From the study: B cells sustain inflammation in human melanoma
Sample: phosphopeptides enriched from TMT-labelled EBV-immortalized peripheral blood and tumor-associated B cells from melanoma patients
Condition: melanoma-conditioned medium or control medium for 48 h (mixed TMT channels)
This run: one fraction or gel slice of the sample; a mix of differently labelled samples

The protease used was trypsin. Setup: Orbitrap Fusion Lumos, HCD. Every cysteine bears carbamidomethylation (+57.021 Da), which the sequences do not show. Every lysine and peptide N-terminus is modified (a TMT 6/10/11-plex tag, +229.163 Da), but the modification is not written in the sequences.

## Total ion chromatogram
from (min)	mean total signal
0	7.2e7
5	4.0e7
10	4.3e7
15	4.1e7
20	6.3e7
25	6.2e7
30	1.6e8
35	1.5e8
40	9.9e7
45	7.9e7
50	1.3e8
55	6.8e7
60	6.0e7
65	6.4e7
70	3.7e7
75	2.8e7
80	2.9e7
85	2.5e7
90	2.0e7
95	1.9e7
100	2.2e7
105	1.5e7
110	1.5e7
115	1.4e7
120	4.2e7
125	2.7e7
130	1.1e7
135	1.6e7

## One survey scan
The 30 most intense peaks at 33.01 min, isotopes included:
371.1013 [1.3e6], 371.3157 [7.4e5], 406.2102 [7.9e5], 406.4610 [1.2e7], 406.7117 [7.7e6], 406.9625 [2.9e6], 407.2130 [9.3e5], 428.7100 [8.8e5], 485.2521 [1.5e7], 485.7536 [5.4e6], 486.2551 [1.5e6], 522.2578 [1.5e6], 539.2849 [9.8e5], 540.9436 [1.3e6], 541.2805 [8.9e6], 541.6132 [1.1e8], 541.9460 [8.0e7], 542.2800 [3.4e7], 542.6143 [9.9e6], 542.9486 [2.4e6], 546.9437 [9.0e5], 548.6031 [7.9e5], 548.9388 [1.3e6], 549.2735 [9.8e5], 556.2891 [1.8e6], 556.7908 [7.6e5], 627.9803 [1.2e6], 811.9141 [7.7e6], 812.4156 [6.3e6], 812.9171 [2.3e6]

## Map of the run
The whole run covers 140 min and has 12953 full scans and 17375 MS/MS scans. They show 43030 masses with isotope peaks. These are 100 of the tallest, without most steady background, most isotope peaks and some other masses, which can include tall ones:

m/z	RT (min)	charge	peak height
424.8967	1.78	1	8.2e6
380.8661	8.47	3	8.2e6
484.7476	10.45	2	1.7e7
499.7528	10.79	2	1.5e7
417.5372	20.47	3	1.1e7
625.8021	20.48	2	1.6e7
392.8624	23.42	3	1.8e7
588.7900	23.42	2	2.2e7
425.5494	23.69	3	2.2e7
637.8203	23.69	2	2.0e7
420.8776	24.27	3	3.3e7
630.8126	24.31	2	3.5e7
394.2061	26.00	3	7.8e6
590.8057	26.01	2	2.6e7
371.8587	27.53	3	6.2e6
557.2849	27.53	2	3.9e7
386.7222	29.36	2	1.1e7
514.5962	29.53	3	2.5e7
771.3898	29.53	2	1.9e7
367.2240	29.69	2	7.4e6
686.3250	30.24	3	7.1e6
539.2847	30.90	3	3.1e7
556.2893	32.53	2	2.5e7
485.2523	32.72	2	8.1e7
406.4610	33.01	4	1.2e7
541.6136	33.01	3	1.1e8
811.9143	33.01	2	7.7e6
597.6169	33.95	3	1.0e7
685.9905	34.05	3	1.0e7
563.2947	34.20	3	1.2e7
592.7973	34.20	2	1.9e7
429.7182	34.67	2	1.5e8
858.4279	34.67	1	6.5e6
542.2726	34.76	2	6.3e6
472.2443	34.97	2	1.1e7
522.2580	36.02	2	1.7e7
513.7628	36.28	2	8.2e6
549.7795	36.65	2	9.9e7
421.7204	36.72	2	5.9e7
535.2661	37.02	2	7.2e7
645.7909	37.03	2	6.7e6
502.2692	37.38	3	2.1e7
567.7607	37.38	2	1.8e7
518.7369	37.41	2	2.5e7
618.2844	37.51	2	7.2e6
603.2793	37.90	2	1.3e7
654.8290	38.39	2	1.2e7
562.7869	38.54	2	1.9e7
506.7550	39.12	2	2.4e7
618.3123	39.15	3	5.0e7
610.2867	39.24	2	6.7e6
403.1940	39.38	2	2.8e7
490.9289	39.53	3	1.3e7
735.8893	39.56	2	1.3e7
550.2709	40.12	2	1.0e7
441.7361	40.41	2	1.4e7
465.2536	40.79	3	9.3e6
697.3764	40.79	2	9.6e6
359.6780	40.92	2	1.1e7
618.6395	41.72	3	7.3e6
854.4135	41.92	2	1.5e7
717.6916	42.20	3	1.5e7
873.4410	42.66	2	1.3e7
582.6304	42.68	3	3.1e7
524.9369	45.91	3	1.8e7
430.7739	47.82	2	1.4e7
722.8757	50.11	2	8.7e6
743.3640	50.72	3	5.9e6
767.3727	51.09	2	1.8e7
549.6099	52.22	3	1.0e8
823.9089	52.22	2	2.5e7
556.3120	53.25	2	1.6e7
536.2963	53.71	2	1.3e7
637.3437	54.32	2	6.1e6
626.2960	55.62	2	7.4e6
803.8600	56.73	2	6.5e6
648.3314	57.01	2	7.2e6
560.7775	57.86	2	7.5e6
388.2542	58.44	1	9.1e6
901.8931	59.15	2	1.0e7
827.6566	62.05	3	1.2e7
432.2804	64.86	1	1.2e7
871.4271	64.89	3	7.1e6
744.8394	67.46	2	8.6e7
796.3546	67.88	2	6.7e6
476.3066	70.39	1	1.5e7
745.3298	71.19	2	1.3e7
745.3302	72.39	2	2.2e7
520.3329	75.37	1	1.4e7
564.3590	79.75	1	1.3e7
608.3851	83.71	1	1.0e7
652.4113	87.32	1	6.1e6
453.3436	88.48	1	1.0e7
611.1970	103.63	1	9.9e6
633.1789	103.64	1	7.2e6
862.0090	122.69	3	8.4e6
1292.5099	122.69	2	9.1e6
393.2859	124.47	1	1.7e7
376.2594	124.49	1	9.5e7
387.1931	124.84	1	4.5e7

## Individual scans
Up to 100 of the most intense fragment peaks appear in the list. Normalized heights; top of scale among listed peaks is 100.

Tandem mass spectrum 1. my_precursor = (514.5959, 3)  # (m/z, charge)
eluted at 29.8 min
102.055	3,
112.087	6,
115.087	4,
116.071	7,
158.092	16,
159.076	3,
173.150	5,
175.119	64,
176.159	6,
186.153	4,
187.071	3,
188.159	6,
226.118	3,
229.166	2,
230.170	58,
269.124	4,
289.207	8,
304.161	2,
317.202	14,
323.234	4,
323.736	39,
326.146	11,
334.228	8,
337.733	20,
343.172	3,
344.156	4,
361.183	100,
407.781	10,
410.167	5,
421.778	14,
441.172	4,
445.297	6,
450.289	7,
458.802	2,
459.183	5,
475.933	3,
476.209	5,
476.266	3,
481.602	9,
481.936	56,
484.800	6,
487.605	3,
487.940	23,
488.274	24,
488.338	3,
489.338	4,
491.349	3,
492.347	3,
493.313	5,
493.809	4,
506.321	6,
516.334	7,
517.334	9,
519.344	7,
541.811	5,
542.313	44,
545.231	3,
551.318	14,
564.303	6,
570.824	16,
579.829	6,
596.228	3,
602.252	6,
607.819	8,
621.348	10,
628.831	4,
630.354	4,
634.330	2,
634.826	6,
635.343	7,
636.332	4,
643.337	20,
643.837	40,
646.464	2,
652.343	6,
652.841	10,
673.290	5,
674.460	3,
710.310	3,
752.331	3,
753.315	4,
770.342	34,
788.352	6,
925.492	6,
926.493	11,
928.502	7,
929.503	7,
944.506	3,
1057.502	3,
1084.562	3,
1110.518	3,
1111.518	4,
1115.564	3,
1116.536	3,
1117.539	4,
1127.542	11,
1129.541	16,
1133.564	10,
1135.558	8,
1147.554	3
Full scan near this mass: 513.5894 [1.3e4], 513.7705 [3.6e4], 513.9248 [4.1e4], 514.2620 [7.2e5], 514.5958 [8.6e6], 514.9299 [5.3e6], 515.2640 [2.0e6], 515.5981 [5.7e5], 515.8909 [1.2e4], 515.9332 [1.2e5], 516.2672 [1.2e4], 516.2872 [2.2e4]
Peaks accounted for:
102.055	immonium E
112.087	immonium R-17
158.092	y1-17
159.076	int(GE-28)
175.119	y1
187.071	int(GE)
226.118	int(PAG)
230.170	whole tag
289.207	a1
304.161	y2
317.202	b1
337.733	b2^2+
343.172	y3-18
344.156	y3-17
361.183	y3
421.778	b4^2+
450.289	b5^2+
459.183	y4-17
476.209	y4
481.936	prec-98^3+
484.800	b6-98^2+
542.313	b7-98^2+
545.231	y5-98
564.303	y9-98^2+
570.824	b8-98^2+
602.252	y6-98
635.343	b9-98^2+
646.464	a2
673.290	y7-98
674.460	b2
770.342	y8-98
Proposed peptides:
1. SKPAGS(+79.97)DGER	very strong, 99%

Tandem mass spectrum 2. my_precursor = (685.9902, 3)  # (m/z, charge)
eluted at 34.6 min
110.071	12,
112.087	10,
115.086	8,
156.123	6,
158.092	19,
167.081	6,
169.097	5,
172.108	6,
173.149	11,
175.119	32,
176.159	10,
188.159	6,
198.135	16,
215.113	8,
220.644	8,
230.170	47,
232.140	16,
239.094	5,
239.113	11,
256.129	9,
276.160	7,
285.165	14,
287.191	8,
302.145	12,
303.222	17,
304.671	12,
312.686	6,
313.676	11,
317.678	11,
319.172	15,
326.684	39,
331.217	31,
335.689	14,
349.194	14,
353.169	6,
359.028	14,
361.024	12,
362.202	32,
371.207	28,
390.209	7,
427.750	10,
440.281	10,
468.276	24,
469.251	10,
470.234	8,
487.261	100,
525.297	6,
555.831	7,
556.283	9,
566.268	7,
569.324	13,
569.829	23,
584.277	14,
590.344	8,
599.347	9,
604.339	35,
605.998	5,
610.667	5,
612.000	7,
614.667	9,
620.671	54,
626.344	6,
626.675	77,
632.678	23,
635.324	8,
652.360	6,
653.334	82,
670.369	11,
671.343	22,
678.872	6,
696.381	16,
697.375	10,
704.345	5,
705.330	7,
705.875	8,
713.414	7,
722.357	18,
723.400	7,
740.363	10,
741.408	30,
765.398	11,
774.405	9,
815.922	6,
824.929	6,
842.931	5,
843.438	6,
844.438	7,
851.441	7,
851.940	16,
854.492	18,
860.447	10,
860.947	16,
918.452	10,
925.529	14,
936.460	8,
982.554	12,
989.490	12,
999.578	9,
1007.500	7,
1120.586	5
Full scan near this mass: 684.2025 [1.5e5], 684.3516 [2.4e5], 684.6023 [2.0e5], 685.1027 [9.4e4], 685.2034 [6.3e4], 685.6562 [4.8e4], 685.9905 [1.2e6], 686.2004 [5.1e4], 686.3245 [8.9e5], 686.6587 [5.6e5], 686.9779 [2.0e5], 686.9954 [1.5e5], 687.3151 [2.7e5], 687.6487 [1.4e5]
Peaks accounted for:
110.071	immonium H
112.087	immonium R-17
158.092	y1-17
169.097	int(PA)
175.119	y1
215.113	y2-17
230.170	whole tag
232.140	y2
239.113	int(HT)
256.129	int(PAS)
276.160	b3-18^2+
285.165	b3^2+
302.145	y3-17
303.222	a1
319.172	y3
326.684	b4-18^2+
331.217	b1
335.689	b4^2+
362.202	b5-18^2+
371.207	b5^2+
390.209	y4
427.750	b6^2+
440.281	a2
468.276	b2
469.251	y5-18
470.234	y5-17
487.261	y5
556.283	y6-98
569.324	b3
569.829	b9^2+
604.339	b10-98^2+
652.360	b4-18
653.334	b10^2+
670.369	b4
713.414	a5
723.400	b5-18
741.408	b5
854.492	b6
925.529	b7
982.554	b8
Proposed peptides:
1. THTTALAGRS(+79.97)PS(+79.97)PASGR	very strong, 99%

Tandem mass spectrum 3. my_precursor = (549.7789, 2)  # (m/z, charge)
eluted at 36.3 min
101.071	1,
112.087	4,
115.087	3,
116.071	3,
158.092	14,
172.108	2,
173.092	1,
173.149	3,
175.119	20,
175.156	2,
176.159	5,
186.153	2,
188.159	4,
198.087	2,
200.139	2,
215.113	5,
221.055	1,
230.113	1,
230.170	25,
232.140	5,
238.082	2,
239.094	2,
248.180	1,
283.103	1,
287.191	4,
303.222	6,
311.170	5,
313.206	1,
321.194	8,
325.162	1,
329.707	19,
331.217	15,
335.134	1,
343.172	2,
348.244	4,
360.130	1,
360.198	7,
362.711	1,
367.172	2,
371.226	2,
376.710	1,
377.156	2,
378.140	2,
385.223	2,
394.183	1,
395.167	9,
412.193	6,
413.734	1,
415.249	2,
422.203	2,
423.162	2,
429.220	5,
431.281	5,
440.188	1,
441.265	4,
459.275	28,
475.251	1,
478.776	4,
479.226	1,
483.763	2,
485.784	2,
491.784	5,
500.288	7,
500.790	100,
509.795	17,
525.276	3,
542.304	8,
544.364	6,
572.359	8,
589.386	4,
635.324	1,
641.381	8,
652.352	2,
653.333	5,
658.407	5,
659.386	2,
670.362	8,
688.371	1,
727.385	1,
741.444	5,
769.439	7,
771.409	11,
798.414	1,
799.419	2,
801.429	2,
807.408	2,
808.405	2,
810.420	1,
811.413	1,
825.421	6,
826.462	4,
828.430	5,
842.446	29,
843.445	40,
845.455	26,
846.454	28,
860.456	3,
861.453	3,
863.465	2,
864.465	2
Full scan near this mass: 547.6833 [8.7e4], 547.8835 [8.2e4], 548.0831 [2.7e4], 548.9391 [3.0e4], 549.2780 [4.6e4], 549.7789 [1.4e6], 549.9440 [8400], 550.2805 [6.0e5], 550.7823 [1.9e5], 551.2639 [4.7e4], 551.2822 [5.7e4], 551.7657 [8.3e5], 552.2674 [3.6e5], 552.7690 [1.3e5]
Peaks accounted for:
101.071	immonium Q
112.087	immonium R-17
158.092	y1-17
175.119	y1
215.113	y2-17
230.170	whole tag
232.140	y2
303.222	a1
331.217	b1
343.172	y3-17
360.198	y3
429.220	y4-98
431.281	a2
441.265	b2-18
459.275	b2
500.790	prec-98^2+
542.304	y5-98
544.364	a3
572.359	b3
641.381	b4-98
670.362	y6-98
769.439	b5-98
826.462	b6-98
Proposed peptides:
1. TQLS(+79.97)QGR	very strong, 99%

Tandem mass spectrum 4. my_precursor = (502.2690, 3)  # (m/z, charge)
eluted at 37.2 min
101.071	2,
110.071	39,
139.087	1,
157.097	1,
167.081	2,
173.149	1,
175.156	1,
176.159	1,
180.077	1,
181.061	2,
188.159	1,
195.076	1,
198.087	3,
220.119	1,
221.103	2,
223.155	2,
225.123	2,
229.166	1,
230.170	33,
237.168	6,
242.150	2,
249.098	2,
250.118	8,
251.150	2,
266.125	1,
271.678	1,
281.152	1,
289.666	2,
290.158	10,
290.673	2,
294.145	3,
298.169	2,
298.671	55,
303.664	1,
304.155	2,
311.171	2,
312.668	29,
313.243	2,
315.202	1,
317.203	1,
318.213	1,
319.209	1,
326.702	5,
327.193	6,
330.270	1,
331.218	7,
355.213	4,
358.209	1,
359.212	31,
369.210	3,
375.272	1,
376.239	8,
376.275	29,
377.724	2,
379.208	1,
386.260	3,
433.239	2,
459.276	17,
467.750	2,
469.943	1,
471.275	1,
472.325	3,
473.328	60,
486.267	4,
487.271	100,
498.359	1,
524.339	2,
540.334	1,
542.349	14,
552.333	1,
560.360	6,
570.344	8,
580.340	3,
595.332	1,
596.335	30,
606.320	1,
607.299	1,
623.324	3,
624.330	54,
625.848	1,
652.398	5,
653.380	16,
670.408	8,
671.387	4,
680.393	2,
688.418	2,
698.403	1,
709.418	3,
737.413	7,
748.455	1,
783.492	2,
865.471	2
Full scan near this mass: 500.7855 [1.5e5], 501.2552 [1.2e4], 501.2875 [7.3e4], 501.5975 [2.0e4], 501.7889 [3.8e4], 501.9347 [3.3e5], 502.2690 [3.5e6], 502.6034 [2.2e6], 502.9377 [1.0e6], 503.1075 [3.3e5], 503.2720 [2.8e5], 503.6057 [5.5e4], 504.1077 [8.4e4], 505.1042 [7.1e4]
Peaks accounted for:
101.071	immonium Q
110.071	immonium H
223.155	int(HL-28)
230.170	whole tag
237.168	y2^2+
242.150	int(LQ)
251.150	int(HL)
266.125	int(QH)
271.678	y3-98^2+
303.664	b3-18^2+
304.155	b3-17^2+
312.668	b3^2+
331.218	a1
359.212	b1
369.210	b4^2+
376.275	y1
379.208	int(QHL)
433.239	b5^2+
459.276	a2
467.750	b6-98^2+
473.328	y2
487.271	b2
542.349	y3-98
596.335	a3
606.320	b3-18
607.299	b3-17
624.330	b3
670.408	y4-98
709.418	a4
737.413	b4
783.492	y5-98
865.471	b5
Proposed peptides:
1. EQHLQS(+79.97)PK	very strong, 99%

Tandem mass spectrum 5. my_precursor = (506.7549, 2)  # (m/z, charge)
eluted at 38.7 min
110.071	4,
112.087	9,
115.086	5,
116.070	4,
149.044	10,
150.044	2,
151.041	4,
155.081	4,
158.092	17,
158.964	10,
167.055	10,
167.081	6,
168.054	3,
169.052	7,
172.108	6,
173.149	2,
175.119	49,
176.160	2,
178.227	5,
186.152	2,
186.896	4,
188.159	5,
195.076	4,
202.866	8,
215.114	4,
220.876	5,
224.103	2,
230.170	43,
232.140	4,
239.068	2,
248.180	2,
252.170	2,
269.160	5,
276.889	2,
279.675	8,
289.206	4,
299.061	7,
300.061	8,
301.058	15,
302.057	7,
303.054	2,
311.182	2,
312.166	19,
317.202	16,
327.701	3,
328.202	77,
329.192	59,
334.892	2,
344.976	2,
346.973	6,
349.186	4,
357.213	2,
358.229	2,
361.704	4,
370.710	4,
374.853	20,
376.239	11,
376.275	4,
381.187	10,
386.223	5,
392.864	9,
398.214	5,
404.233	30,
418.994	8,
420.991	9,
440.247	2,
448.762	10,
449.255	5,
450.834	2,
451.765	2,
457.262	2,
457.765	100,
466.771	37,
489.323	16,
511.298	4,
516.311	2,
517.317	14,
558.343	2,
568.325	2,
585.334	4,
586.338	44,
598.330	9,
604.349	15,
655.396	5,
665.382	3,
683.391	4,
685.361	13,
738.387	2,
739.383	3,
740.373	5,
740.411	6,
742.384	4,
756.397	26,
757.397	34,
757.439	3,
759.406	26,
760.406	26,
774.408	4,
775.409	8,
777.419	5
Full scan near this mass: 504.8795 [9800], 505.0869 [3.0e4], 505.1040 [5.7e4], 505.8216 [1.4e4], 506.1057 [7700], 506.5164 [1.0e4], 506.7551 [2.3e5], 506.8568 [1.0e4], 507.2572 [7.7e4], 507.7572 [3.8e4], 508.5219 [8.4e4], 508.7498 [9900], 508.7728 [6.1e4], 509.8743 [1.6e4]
Peaks accounted for:
112.087	immonium R-17
158.092	y1-17
175.119	y1
215.114	y2-17
230.170	whole tag
232.140	y2
289.206	a1
311.182	y3-18
312.166	y3-17
317.202	b1
329.192	y3
376.239	a2
386.223	b2-18
398.214	y4-98
404.233	b2
457.765	prec-98^2+
489.323	a3
511.298	y5-98
517.317	b3
586.338	b4-98
598.330	y6-98
683.391	b5-98
740.411	b6-98
Proposed peptides:
1. SSLS(+79.97)PGR	very strong, 99%

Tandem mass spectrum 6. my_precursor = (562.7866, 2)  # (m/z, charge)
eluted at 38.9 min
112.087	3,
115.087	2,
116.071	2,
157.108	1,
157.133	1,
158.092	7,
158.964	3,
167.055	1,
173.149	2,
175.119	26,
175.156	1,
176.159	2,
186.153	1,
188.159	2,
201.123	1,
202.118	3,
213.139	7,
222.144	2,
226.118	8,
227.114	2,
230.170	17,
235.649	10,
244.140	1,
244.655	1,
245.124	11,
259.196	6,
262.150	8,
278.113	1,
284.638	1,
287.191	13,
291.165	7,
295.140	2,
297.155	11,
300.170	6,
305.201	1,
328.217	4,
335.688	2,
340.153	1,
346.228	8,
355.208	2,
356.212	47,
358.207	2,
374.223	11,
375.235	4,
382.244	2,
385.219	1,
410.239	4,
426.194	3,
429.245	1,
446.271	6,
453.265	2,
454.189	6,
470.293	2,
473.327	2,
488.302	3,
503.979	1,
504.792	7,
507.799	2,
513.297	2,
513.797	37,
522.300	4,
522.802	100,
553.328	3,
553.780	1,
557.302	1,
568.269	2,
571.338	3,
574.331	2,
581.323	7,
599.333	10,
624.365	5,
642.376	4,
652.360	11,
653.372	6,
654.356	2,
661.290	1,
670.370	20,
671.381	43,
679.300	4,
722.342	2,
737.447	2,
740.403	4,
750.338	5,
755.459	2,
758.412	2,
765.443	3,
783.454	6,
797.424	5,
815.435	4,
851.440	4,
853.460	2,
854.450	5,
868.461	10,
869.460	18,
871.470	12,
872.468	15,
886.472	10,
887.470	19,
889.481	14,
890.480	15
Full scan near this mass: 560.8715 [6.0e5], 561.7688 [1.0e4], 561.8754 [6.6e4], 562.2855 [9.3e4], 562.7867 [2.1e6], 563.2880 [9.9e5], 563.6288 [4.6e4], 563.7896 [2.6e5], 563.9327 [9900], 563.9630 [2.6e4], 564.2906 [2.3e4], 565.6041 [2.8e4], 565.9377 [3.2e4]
Peaks accounted for:
112.087	immonium R-17
157.108	y1-18
158.092	y1-17
175.119	y1
230.170	whole tag
244.140	y2-18
245.124	y2-17
259.196	a1
262.150	y2
287.191	b1
297.155	int(PQA)
356.212	b2-98
358.207	y3-17
375.235	y3
410.239	int(PQAI)
426.194	a2
429.245	y4-17
446.271	y4
453.265	b3-98
454.189	b2
513.797	prec-98^2+
553.780	prec-18^2+
557.302	y5-17
574.331	y5
581.323	b4-98
652.360	b5-98
653.372	y6-18
654.356	y6-17
661.290	b4-18
671.381	y6
679.300	b4
722.342	a5
740.403	y7-98
750.338	b5
765.443	b6-98
Proposed peptides:
1. GS(+79.97)PQAISR	very strong, 99%

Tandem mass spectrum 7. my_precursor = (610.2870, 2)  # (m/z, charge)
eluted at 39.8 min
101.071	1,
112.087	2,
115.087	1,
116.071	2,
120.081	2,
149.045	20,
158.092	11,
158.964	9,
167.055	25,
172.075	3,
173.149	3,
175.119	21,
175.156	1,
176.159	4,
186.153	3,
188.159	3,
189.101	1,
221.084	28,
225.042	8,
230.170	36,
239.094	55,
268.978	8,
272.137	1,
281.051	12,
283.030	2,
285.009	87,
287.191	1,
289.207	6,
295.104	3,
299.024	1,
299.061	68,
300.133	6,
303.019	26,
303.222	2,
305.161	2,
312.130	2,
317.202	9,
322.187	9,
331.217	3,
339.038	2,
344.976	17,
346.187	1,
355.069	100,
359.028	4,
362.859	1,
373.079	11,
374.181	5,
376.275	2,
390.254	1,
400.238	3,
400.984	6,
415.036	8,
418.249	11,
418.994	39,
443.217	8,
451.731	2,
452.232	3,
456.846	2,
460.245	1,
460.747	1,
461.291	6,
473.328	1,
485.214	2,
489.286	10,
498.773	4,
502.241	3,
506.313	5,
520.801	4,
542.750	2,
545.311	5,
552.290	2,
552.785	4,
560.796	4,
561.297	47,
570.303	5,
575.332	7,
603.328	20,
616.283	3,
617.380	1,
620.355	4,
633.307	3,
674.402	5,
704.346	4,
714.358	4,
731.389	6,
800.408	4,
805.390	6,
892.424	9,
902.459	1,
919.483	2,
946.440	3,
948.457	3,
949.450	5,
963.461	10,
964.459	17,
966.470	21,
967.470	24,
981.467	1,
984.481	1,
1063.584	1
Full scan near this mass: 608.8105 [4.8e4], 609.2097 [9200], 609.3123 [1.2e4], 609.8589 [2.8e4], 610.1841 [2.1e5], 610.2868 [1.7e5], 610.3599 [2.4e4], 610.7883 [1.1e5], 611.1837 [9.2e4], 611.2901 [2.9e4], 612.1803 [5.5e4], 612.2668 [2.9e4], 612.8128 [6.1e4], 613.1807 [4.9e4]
Peaks accounted for:
101.071	immonium Q
112.087	immonium R-17
120.081	immonium F
158.092	y1-17
175.119	y1
230.170	whole tag
289.207	a1
305.161	y2-17
317.202	b1
322.187	y2
390.254	a2
400.238	b2-18
418.249	b2
461.291	a3
489.286	b3
561.297	prec-98^2+
575.332	a4
603.328	b4
633.307	y5-98
704.346	y6-98
714.358	b5-17
731.389	b5
800.408	b6-98
805.390	y7-98
Proposed peptides:
1. STANQS(+79.97)FR	very strong, 99%

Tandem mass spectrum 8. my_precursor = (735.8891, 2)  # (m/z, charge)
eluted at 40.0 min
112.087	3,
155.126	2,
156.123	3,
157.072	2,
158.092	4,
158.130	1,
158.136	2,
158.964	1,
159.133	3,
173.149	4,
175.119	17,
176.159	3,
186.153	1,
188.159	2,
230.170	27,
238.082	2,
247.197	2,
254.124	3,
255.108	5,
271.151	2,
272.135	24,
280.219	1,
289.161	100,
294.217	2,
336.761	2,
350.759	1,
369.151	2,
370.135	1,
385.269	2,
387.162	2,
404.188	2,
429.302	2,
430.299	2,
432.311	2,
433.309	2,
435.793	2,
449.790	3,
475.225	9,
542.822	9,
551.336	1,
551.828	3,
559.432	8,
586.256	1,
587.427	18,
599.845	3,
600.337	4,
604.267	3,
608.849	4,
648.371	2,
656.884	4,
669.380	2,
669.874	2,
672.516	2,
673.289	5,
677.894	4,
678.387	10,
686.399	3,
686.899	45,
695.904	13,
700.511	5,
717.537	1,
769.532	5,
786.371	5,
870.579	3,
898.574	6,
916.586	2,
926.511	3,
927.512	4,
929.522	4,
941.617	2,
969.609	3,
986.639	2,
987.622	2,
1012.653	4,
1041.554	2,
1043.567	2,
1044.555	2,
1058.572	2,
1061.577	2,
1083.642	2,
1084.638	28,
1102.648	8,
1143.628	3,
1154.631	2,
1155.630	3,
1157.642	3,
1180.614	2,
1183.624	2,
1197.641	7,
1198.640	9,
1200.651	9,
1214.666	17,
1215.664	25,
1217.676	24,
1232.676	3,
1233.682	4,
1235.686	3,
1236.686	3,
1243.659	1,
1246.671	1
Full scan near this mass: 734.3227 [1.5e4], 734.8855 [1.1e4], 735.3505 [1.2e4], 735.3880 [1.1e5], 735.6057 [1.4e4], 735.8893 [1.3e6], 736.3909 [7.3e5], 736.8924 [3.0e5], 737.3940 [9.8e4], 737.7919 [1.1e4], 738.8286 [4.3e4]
Peaks accounted for:
112.087	immonium R-17
158.092	y1-17
175.119	y1
230.170	whole tag
271.151	y2-18
272.135	y2-17
289.161	y2
387.162	y3-17
404.188	y3
449.790	b4-98^2+
475.225	y4
542.822	b6-98^2+
559.432	a1
586.256	y5-18
587.427	b1
599.845	b7-98^2+
604.267	y5
672.516	a2
673.289	y6-98
686.899	prec-98^2+
700.511	b2
769.532	b3-98
786.371	y7-98
898.574	b4-98
969.609	b5-98
1084.638	b6-98
Proposed peptides:
1. KLS(+79.97)EADNR	very strong, 99%

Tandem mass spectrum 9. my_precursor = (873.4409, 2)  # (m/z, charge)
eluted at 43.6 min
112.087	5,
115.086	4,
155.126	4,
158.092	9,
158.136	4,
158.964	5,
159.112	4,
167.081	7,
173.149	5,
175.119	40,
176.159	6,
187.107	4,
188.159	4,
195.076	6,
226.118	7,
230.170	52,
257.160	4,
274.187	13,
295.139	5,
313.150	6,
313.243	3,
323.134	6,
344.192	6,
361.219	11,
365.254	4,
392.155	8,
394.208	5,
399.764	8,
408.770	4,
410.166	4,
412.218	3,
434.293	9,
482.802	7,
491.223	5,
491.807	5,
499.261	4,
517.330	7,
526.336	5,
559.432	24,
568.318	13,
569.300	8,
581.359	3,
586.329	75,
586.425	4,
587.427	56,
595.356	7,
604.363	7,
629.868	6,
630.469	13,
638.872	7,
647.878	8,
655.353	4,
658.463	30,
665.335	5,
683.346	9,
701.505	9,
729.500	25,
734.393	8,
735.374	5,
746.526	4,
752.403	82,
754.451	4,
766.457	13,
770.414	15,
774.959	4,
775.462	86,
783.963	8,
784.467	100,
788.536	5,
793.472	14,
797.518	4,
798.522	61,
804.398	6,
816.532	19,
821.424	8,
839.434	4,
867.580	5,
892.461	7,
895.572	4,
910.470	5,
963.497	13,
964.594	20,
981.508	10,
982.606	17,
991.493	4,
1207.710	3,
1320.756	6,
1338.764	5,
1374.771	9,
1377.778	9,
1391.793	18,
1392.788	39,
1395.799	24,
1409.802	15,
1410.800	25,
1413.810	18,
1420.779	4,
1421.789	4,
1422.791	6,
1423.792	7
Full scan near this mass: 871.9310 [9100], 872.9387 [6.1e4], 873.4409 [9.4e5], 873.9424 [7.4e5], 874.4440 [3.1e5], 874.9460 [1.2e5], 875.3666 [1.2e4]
Peaks accounted for:
112.087	immonium R-17
158.092	y1-17
175.119	y1
230.170	whole tag
257.160	y2-17
274.187	y2
295.139	int(PQS-18)
313.150	int(PQS)
344.192	y3-17
361.219	y3
412.218	int(PQSV)
559.432	a1
568.318	y5-18
569.300	y5-17
586.329	y5
587.427	b1
630.469	a2
655.353	y6-98
658.463	b2
701.505	a3
729.500	b3
752.403	y7-98
798.522	b4-98
895.572	b5-98
Proposed peptides:
1. KAAS(+79.97)PS(+79.97)PQSVR	strong, 95%
2. KAAS(+79.97)PSPQS(+79.97)VR	very weak, 5%
The doubt is over which residue is modified.

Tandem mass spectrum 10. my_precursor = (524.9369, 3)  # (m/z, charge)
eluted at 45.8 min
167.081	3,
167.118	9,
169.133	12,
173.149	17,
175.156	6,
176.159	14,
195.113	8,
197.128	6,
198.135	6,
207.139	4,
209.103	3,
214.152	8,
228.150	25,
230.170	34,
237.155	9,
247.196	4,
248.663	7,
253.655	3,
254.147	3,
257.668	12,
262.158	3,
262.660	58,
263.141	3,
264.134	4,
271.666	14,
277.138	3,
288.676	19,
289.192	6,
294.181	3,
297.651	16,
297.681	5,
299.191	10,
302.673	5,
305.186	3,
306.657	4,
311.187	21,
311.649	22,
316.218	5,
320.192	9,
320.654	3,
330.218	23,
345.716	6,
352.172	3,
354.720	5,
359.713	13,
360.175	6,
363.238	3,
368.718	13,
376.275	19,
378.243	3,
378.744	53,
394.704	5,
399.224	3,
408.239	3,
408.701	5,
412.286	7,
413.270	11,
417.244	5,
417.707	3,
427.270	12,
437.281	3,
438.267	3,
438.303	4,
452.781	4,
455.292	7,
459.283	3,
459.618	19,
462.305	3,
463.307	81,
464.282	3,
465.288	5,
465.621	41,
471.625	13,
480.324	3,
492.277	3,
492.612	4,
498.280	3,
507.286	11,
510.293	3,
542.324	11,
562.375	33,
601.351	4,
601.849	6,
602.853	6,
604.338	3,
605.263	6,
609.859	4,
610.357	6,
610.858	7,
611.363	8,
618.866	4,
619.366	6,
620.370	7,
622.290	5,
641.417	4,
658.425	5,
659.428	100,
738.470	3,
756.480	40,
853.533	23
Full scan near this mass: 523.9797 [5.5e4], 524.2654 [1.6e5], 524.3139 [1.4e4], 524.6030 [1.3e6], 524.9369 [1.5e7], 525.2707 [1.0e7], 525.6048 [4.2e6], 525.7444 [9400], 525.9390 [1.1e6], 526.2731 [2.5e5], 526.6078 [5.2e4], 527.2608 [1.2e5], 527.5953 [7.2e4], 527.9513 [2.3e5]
Peaks accounted for:
167.118	int(PP-28)
169.133	int(PV-28)
195.113	int(PP)
197.128	int(PV)
228.150	b2-98^2+
230.170	whole tag
277.138	b2^2+
294.181	int(PPV)
311.649	b3-98^2+
330.218	y4^2+
360.175	b4-98^2+
376.275	y1
378.744	y5^2+
408.701	b5-98^2+
427.270	y6^2+
455.292	b2-98
463.307	y2
492.277	prec-98^3+
492.612	prec-98^3+ 13C
562.375	y3
622.290	b3-98
641.417	y4-18
659.428	y4
738.470	y5-18
756.480	y5
853.533	y6
Proposed peptides:
1. S(+79.97)RS(+79.97)PPPVSK	very strong, 99%

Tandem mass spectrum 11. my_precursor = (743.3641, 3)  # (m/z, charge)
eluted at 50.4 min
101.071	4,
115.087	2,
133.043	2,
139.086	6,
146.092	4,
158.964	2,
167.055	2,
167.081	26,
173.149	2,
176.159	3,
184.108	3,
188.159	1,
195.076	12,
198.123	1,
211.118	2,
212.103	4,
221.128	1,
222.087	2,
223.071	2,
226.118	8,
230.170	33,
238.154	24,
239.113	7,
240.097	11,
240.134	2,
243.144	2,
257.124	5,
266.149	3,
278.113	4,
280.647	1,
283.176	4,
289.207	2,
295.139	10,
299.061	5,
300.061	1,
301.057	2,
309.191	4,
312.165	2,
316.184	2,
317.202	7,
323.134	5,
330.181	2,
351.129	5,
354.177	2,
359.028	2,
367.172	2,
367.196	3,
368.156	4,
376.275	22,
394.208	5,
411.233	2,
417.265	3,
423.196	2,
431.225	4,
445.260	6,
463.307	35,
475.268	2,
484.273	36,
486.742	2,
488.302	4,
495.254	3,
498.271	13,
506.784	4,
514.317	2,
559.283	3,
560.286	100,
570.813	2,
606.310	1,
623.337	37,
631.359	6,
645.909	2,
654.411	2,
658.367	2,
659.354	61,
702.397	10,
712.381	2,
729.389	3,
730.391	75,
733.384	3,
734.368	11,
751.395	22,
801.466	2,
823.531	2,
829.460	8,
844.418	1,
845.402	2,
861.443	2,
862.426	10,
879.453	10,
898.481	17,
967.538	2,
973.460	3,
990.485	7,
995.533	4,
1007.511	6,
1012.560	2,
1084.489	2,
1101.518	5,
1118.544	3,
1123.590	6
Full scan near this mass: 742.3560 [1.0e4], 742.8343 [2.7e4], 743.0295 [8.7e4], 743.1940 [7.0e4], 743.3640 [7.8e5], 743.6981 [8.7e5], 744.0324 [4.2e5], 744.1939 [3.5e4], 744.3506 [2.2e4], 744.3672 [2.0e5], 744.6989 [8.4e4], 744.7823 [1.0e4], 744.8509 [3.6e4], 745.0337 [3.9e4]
Peaks accounted for:
101.071	immonium Q
133.043	immonium C(cam)
198.123	int(PQ-28)
226.118	int(PQ)
230.170	whole tag
257.124	int(QQ)
289.207	a1
317.202	b1
354.177	int(PQQ)
367.196	y4-18^2+
376.275	y1
417.265	a2
431.225	y5-18^2+
445.260	b2
463.307	y2
495.254	y6-18^2+
559.283	y7-18^2+
560.286	b3
606.310	y3-17
623.337	y3
631.359	a4
659.354	b4
702.397	a5
712.381	b5-18
730.391	b5
733.384	y4-18
734.368	y4-17
751.395	y4
801.466	a6
829.460	b6
861.443	y5-18
862.426	y5-17
879.453	y5
898.481	b7-98
990.485	y6-17
995.533	b8-98
1007.511	y6
1118.544	y7-17
1123.590	b9-98
Proposed peptides:
1. SQDVAVS(+79.97)PQQQQCSK	very strong, 99%

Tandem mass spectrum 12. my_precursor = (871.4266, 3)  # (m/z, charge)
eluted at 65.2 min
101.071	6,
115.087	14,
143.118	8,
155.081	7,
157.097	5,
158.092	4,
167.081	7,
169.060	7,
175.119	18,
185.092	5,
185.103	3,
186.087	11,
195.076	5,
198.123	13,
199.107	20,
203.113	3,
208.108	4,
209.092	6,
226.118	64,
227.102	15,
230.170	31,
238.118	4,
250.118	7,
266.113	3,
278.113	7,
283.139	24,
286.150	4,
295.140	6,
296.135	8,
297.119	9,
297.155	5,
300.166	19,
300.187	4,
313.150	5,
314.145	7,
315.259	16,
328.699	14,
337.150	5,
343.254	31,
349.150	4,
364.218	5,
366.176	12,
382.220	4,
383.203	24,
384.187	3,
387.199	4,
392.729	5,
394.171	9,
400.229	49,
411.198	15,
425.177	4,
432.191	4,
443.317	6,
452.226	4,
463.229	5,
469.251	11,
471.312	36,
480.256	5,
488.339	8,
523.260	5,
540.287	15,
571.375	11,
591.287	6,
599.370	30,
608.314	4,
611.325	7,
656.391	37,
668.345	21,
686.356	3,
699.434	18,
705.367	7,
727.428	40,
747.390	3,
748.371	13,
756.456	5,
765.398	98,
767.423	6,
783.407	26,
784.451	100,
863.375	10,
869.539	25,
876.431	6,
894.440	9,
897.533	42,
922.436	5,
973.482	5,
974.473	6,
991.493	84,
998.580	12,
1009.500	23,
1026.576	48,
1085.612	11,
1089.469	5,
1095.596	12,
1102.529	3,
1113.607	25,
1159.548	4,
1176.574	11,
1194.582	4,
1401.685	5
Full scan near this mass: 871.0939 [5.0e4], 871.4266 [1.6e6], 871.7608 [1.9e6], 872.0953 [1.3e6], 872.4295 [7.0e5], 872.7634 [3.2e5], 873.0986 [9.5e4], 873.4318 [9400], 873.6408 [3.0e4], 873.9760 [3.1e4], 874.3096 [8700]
Peaks accounted for:
101.071	immonium Q
155.081	int(PG)
157.097	int(SP-28)
158.092	y1-17
167.081	int(SP-18)
175.119	y1
185.092	int(SP)
186.087	int(QG)
198.123	int(PQ-28)
199.107	int(PE-28)
209.092	int(PE-18)
226.118	int(PQ)
227.102	int(PE)
230.170	whole tag
283.139	int(PQG)
286.150	y2-17
295.140	int(SPQ-18)
297.155	int(PGAA)
313.150	int(SPQ)
314.145	int(QQG)
315.259	a1
343.254	b1
382.220	y3-18
383.203	y3-17
400.229	y3
411.198	int(PQGQ)
432.191	y8^2+
443.317	a2
469.251	y4-98
471.312	b2
540.287	y5-98
571.375	a3
599.370	b3
611.325	y6-98
656.391	b4
668.345	y7-98
699.434	a5
727.428	b5
756.456	a6
765.398	y8-98
767.423	b6-17
784.451	b6
863.375	y8
869.539	a7
894.440	y9-98
897.533	b7
991.493	y10-98
998.580	a8
1026.576	b8
1085.612	a9
1089.469	y10
1095.596	b9-18
1113.607	b9
1176.574	y12-98
1401.685	y14-98
Proposed peptides:
1. LQQGAGLESPQGQPEPGAAS(+79.97)PQR	very strong, 99%

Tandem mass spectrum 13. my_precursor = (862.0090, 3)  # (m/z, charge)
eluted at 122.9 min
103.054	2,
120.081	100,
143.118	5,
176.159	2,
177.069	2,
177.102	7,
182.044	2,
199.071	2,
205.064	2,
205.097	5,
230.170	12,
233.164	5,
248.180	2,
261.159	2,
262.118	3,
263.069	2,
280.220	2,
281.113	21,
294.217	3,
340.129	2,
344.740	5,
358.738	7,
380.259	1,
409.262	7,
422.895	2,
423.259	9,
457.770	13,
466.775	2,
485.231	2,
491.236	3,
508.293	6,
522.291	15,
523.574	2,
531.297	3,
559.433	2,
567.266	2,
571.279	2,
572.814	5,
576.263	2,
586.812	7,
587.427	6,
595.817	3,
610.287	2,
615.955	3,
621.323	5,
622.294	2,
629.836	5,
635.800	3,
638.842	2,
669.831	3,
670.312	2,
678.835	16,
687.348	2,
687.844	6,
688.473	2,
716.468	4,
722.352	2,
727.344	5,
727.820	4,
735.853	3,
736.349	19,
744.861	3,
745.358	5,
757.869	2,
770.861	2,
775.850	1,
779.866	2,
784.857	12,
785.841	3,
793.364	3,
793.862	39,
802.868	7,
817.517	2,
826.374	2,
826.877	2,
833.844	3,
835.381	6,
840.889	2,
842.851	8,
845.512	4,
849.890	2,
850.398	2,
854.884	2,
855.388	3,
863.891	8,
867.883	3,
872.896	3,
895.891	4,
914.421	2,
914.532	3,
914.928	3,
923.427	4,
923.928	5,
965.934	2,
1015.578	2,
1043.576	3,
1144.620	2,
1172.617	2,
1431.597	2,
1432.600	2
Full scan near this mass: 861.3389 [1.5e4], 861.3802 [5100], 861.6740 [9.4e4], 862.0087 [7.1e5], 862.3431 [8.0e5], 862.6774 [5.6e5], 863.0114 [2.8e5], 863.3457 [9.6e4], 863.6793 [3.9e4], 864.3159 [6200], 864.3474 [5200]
Peaks accounted for:
120.081	immonium F
177.069	int(M(+15.99)G-28)
177.102	int(GF-28)
205.064	int(M(+15.99)G)
205.097	int(GF)
230.170	whole tag
233.164	int(LF-28)
261.159	int(LF)
262.118	int(GFG)
263.069	int(DM(+15.99))
281.113	y2
294.217	b1^2+
358.738	b2^2+
423.259	b3^2+
457.770	b4-98^2+
522.291	b5-98^2+
559.433	a1
571.279	b5^2+
586.812	b6-98^2+
587.427	b1
635.800	b6^2+
670.312	b7-98^2+
688.473	a2
716.468	b2
727.820	b8-98^2+
817.517	a3
842.851	b10-98^2+
845.512	b3
914.532	b4-98
1043.576	b5-98
1172.617	b6-98
Proposed peptides:
1. KEES(+79.97)EES(+79.97)DDDM(+15.99)GFGLFD	very strong, 99%

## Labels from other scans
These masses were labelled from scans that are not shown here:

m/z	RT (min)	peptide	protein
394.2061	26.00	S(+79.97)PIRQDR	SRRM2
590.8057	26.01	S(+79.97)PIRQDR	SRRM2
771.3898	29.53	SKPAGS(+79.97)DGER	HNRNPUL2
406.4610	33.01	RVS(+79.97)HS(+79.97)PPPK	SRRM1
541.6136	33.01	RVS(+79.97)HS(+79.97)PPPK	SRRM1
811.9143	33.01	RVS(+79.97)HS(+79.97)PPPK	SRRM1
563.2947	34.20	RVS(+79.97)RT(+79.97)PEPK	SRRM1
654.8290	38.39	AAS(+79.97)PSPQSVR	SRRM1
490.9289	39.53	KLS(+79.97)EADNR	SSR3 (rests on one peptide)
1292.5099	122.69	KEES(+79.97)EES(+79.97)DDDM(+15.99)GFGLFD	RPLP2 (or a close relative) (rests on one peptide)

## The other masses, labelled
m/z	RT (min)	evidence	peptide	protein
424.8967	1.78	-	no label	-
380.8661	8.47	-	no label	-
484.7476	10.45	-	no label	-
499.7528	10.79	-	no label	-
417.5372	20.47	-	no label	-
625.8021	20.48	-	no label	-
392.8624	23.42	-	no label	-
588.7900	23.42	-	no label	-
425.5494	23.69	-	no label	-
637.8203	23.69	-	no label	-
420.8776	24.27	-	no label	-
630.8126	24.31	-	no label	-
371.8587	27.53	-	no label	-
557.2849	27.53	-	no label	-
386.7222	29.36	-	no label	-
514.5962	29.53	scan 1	SKPAGS(+79.97)DGER	HNRNPUL2
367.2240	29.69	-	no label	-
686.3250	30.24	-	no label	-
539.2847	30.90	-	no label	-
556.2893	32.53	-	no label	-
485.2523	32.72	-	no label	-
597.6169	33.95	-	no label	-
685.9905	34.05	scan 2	THTTALAGRS(+79.97)PS(+79.97)PASGR	SRRM2
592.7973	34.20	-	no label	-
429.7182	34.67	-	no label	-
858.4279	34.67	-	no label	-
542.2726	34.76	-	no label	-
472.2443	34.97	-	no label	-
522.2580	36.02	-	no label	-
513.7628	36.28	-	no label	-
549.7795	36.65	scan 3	TQLS(+79.97)QGR	LSM14A
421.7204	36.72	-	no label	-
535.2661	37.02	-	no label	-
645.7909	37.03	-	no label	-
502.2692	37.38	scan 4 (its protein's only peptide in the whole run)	EQHLQS(+79.97)PK	SEMA4A (rests on one peptide)
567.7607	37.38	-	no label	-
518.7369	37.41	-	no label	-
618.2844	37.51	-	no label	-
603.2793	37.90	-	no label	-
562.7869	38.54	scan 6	GS(+79.97)PQAISR	AHCTF1
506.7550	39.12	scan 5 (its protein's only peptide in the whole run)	SSLS(+79.97)PGR	ZBED6 (or a close relative) (rests on one peptide)
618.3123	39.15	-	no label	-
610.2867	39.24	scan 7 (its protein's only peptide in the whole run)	STANQS(+79.97)FR	ROCK1 (rests on one peptide)
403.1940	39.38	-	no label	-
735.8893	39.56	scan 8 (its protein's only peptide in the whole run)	KLS(+79.97)EADNR	SSR3 (rests on one peptide)
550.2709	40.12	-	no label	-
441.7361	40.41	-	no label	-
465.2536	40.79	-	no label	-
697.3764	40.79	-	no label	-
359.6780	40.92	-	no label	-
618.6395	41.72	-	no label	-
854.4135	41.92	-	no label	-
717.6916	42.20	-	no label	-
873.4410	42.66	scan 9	KAAS(+79.97)PS(+79.97)PQSVR (site uncertain)	SRRM1
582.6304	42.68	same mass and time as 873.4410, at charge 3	KAAS(+79.97)PS(+79.97)PQSVR (site uncertain)	SRRM1
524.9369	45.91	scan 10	S(+79.97)RS(+79.97)PPPVSK	SRSF2
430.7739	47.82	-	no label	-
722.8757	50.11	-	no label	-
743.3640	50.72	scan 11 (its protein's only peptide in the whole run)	SQDVAVS(+79.97)PQQQQCSK	EDC3 (rests on one peptide)
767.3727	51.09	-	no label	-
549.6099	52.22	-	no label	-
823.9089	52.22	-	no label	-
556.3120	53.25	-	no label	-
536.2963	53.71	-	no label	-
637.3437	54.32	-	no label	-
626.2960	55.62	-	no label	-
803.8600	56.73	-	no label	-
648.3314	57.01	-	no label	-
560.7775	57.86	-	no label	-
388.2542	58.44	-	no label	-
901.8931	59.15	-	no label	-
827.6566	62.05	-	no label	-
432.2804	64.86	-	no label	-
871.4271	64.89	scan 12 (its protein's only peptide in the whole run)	LQQGAGLESPQGQPEPGAAS(+79.97)PQR	CCDC86 (rests on one peptide)
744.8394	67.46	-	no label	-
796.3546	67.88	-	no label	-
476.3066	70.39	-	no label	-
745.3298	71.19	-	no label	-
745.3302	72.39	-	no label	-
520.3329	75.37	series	probably a PEG-type polymer or detergent, in a series with steps of C2H4O	-
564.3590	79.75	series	probably a PEG-type polymer or detergent, in a series with steps of C2H4O	-
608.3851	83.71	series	probably a PEG-type polymer or detergent, in a series with steps of C2H4O	-
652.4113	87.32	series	probably a PEG-type polymer or detergent, in a series with steps of C2H4O	-
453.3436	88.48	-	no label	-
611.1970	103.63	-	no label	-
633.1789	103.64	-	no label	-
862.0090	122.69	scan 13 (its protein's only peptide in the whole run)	KEES(+79.97)EES(+79.97)DDDM(+15.99)GFGLFD	RPLP2 (or a close relative) (rests on one peptide)
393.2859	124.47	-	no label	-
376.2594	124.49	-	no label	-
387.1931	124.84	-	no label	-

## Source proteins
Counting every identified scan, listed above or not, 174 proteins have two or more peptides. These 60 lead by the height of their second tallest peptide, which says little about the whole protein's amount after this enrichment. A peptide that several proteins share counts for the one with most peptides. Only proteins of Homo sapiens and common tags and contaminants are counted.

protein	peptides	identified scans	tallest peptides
Serine/arginine repetitive matrix protein 1 (SRRM1, Q8IYB3)	22	314	1.1e8 3.1e7 1.2e7
Serine/arginine repetitive matrix protein 2 (SRRM2, Q9UQ35)	38	113	5.0e7 2.6e7 1.0e7
Histone H1.5 (H1-5, P16401)	4	9	4.6e6 2.2e6 2.2e5
Calnexin (CANX, P27824)	3	9	7.7e6 1.8e6 1.0e5
RNA-binding motif protein, X chromosome (RBMX, P38159)	5	25	4.6e6 1.6e6 7.2e5
Actin, cytoplasmic 2 (ACTG1, P63261) (or a close relative)	7	16	1.8e6 1.0e6 6.5e5
Glyceraldehyde-3-phosphate dehydrogenase (GAPDH, P04406)	4	6	1.1e6 8.3e5 1.1e5
Bcl-2-associated transcription factor 1 (BCLAF1, Q9NYF8)	7	16	1.3e6 7.3e5 3.2e5
Serine/arginine-rich splicing factor 7 (SRSF7, Q16629)	4	10	9.1e5 5.0e5 0
Heat shock protein HSP 90-beta (HSP90AB1, P08238) (or a close relative)	5	9	5.1e5 4.7e5 3.9e5
Ubiquitin carboxyl-terminal hydrolase 39 (USP39, Q53GS9)	3	5	1.2e6 4.4e5 5.7e4
TP53-binding protein 1 (TP53BP1, Q12888)	3	7	2.0e6 4.3e5 1.3e5
HIRA-interacting protein 3 (HIRIP3, Q9BW71)	4	6	4.6e5 4.3e5 1.5e5
Glucocorticoid-induced transcript 1 protein (GLCCI1, Q86VQ1)	3	3	1.2e6 3.9e5 0
Elongation factor 2 (EEF2, P13639)	5	5	5.7e5 3.7e5 2.9e5
Endoplasmic reticulum chaperone BiP (HSPA5, P11021)	3	3	5.9e5 3.3e5 8.3e4
Serine/arginine-rich splicing factor 6 (SRSF6, Q13247)	3	36	3.0e6 3.2e5 1.1e5
BUD13 homolog (BUD13, Q9BRD0)	4	13	1.3e6 3.2e5 2.4e5
Transcriptional regulator protein Pur-beta (PURB, Q96QR8)	2	4	2.4e6 3.1e5
Nucleophosmin (NPM1, P06748)	3	4	3.3e5 2.7e5 2.7e5
Pyruvate kinase PKM (PKM, P14618)	3	3	4.7e5 2.5e5 7.9e4
ADP/ATP translocase 2 (SLC25A5, P05141)	2	3	2.6e5 2.4e5
Histone H3.3 (H3-3A, P84243) (or a close relative)	3	3	7.6e5 2.3e5 1.6e5
Heterogeneous nuclear ribonucleoproteins C1/C2 (HNRNPC, P07910)	6	11	5.3e5 2.2e5 2.1e5
Nuclear receptor corepressor 2 (NCOR2, Q9Y618)	2	2	7.7e5 2.2e5
5'-3' exoribonuclease 2 (XRN2, Q9H0D6)	4	9	3.1e5 2.1e5 1.8e5
Heterogeneous nuclear ribonucleoproteins A2/B1 (HNRNPA2B1, P22626)	6	6	2.8e5 2.1e5 8.3e4
Protein LYRIC (MTDH, Q86UE4)	3	5	2.5e6 2.1e5 9.5e4
Histone H2A type 1-A (H2AC1, Q96QV6) (or a close relative)	3	3	5.7e5 2.0e5 7.4e4
Eukaryotic translation initiation factor 4 gamma 1 (EIF4G1, Q04637)	2	2	5.0e5 2.0e5
Serine/arginine-rich splicing factor 2 (SRSF2, Q01130)	3	22	1.8e7 1.8e5 0
L-lactate dehydrogenase A chain (LDHA, P00338)	3	4	7.1e5 1.8e5 5.7e4
Tubulin alpha-1C chain (TUBA1C, Q9BQE3)	3	9	2.4e6 1.7e5 3.3e4
Nucleolar and coiled-body phosphoprotein 1 (NOLC1, Q14978)	3	4	3.5e5 1.6e5 3.9e4
Thyroid hormone receptor-associated protein 3 (THRAP3, Q9Y2W1)	4	6	1.2e6 1.5e5 0
Histone H4 (H4C1, P62805)	3	4	1.6e5 1.5e5 1.1e5
Protein TASOR 2 (TASOR2, Q5VWN6)	2	2	1.6e5 1.5e5
Gamma-interferon-inducible protein 16 (IFI16, Q16666)	3	7	5.4e5 1.4e5 0
PAX3- and PAX7-binding protein 1 (PAXBP1, Q9Y5B6)	2	3	4.6e5 1.4e5
Atrophin-1 (ATN1, P54259)	2	3	4.1e5 1.4e5
Microtubule-associated protein 4 (MAP4, P27816)	2	2	2.1e5 1.4e5
ATP synthase F(1) complex subunit alpha, mitochondrial (ATP5F1A, P25705)	3	3	3.7e5 1.3e5 0
Zinc finger CCCH domain-containing protein 13 (ZC3H13, Q5T200)	5	6	1.2e6 1.2e5 0
Peptidyl-prolyl cis-trans isomerase G (PPIG, Q13427)	3	4	4.5e5 1.2e5 0
Eukaryotic translation initiation factor 5B (EIF5B, O60841)	3	6	2.6e5 1.1e5 9.8e4
ATP-binding cassette sub-family F member 1 (ABCF1, Q8NE71)	2	5	1.2e6 1.1e5
T-complex protein 1 subunit theta (CCT8, P50990)	3	3	1.3e5 1.1e5 3.0e4
Protein scribble homolog (SCRIB, Q14160)	2	3	4.9e5 1.1e5
Splicing factor U2AF 65 kDa subunit (U2AF2, P26368)	2	3	1.2e6 1.1e5
Elongation factor 1-delta (EEF1D, P29692)	2	2	1.6e5 1.1e5
Nucleolin (NCL, P19338)	3	8	5.2e5 1.0e5 0
Protein PRRC2C (PRRC2C, Q9Y520)	2	3	1.0e5 1.0e5
Nuclear mitotic apparatus protein 1 (NUMA1, Q14980)	3	3	6.0e5 9.8e4 0
Zinc finger CCCH domain-containing protein 18 (ZC3H18, Q86VM9)	3	3	1.6e5 9.7e4 0
Eukaryotic translation initiation factor 4 gamma 2 (EIF4G2, P78344)	2	2	6.1e5 9.6e4
Elongation factor 1-alpha 1 (EEF1A1, P68104) (or a close relative)	2	2	4.6e5 9.5e4
SAFB-like transcription modulator (SLTM, Q9NWH9)	4	4	3.4e5 9.2e4 0
Heterogeneous nuclear ribonucleoprotein M (HNRNPM, P52272)	2	2	9.4e4 8.3e4
Transformer-2 protein homolog alpha (TRA2A, Q13595)	5	13	5.9e6 8.2e4 0
Serrate RNA effector molecule homolog (SRRT, Q9BXP5)	2	3	8.3e4 7.9e4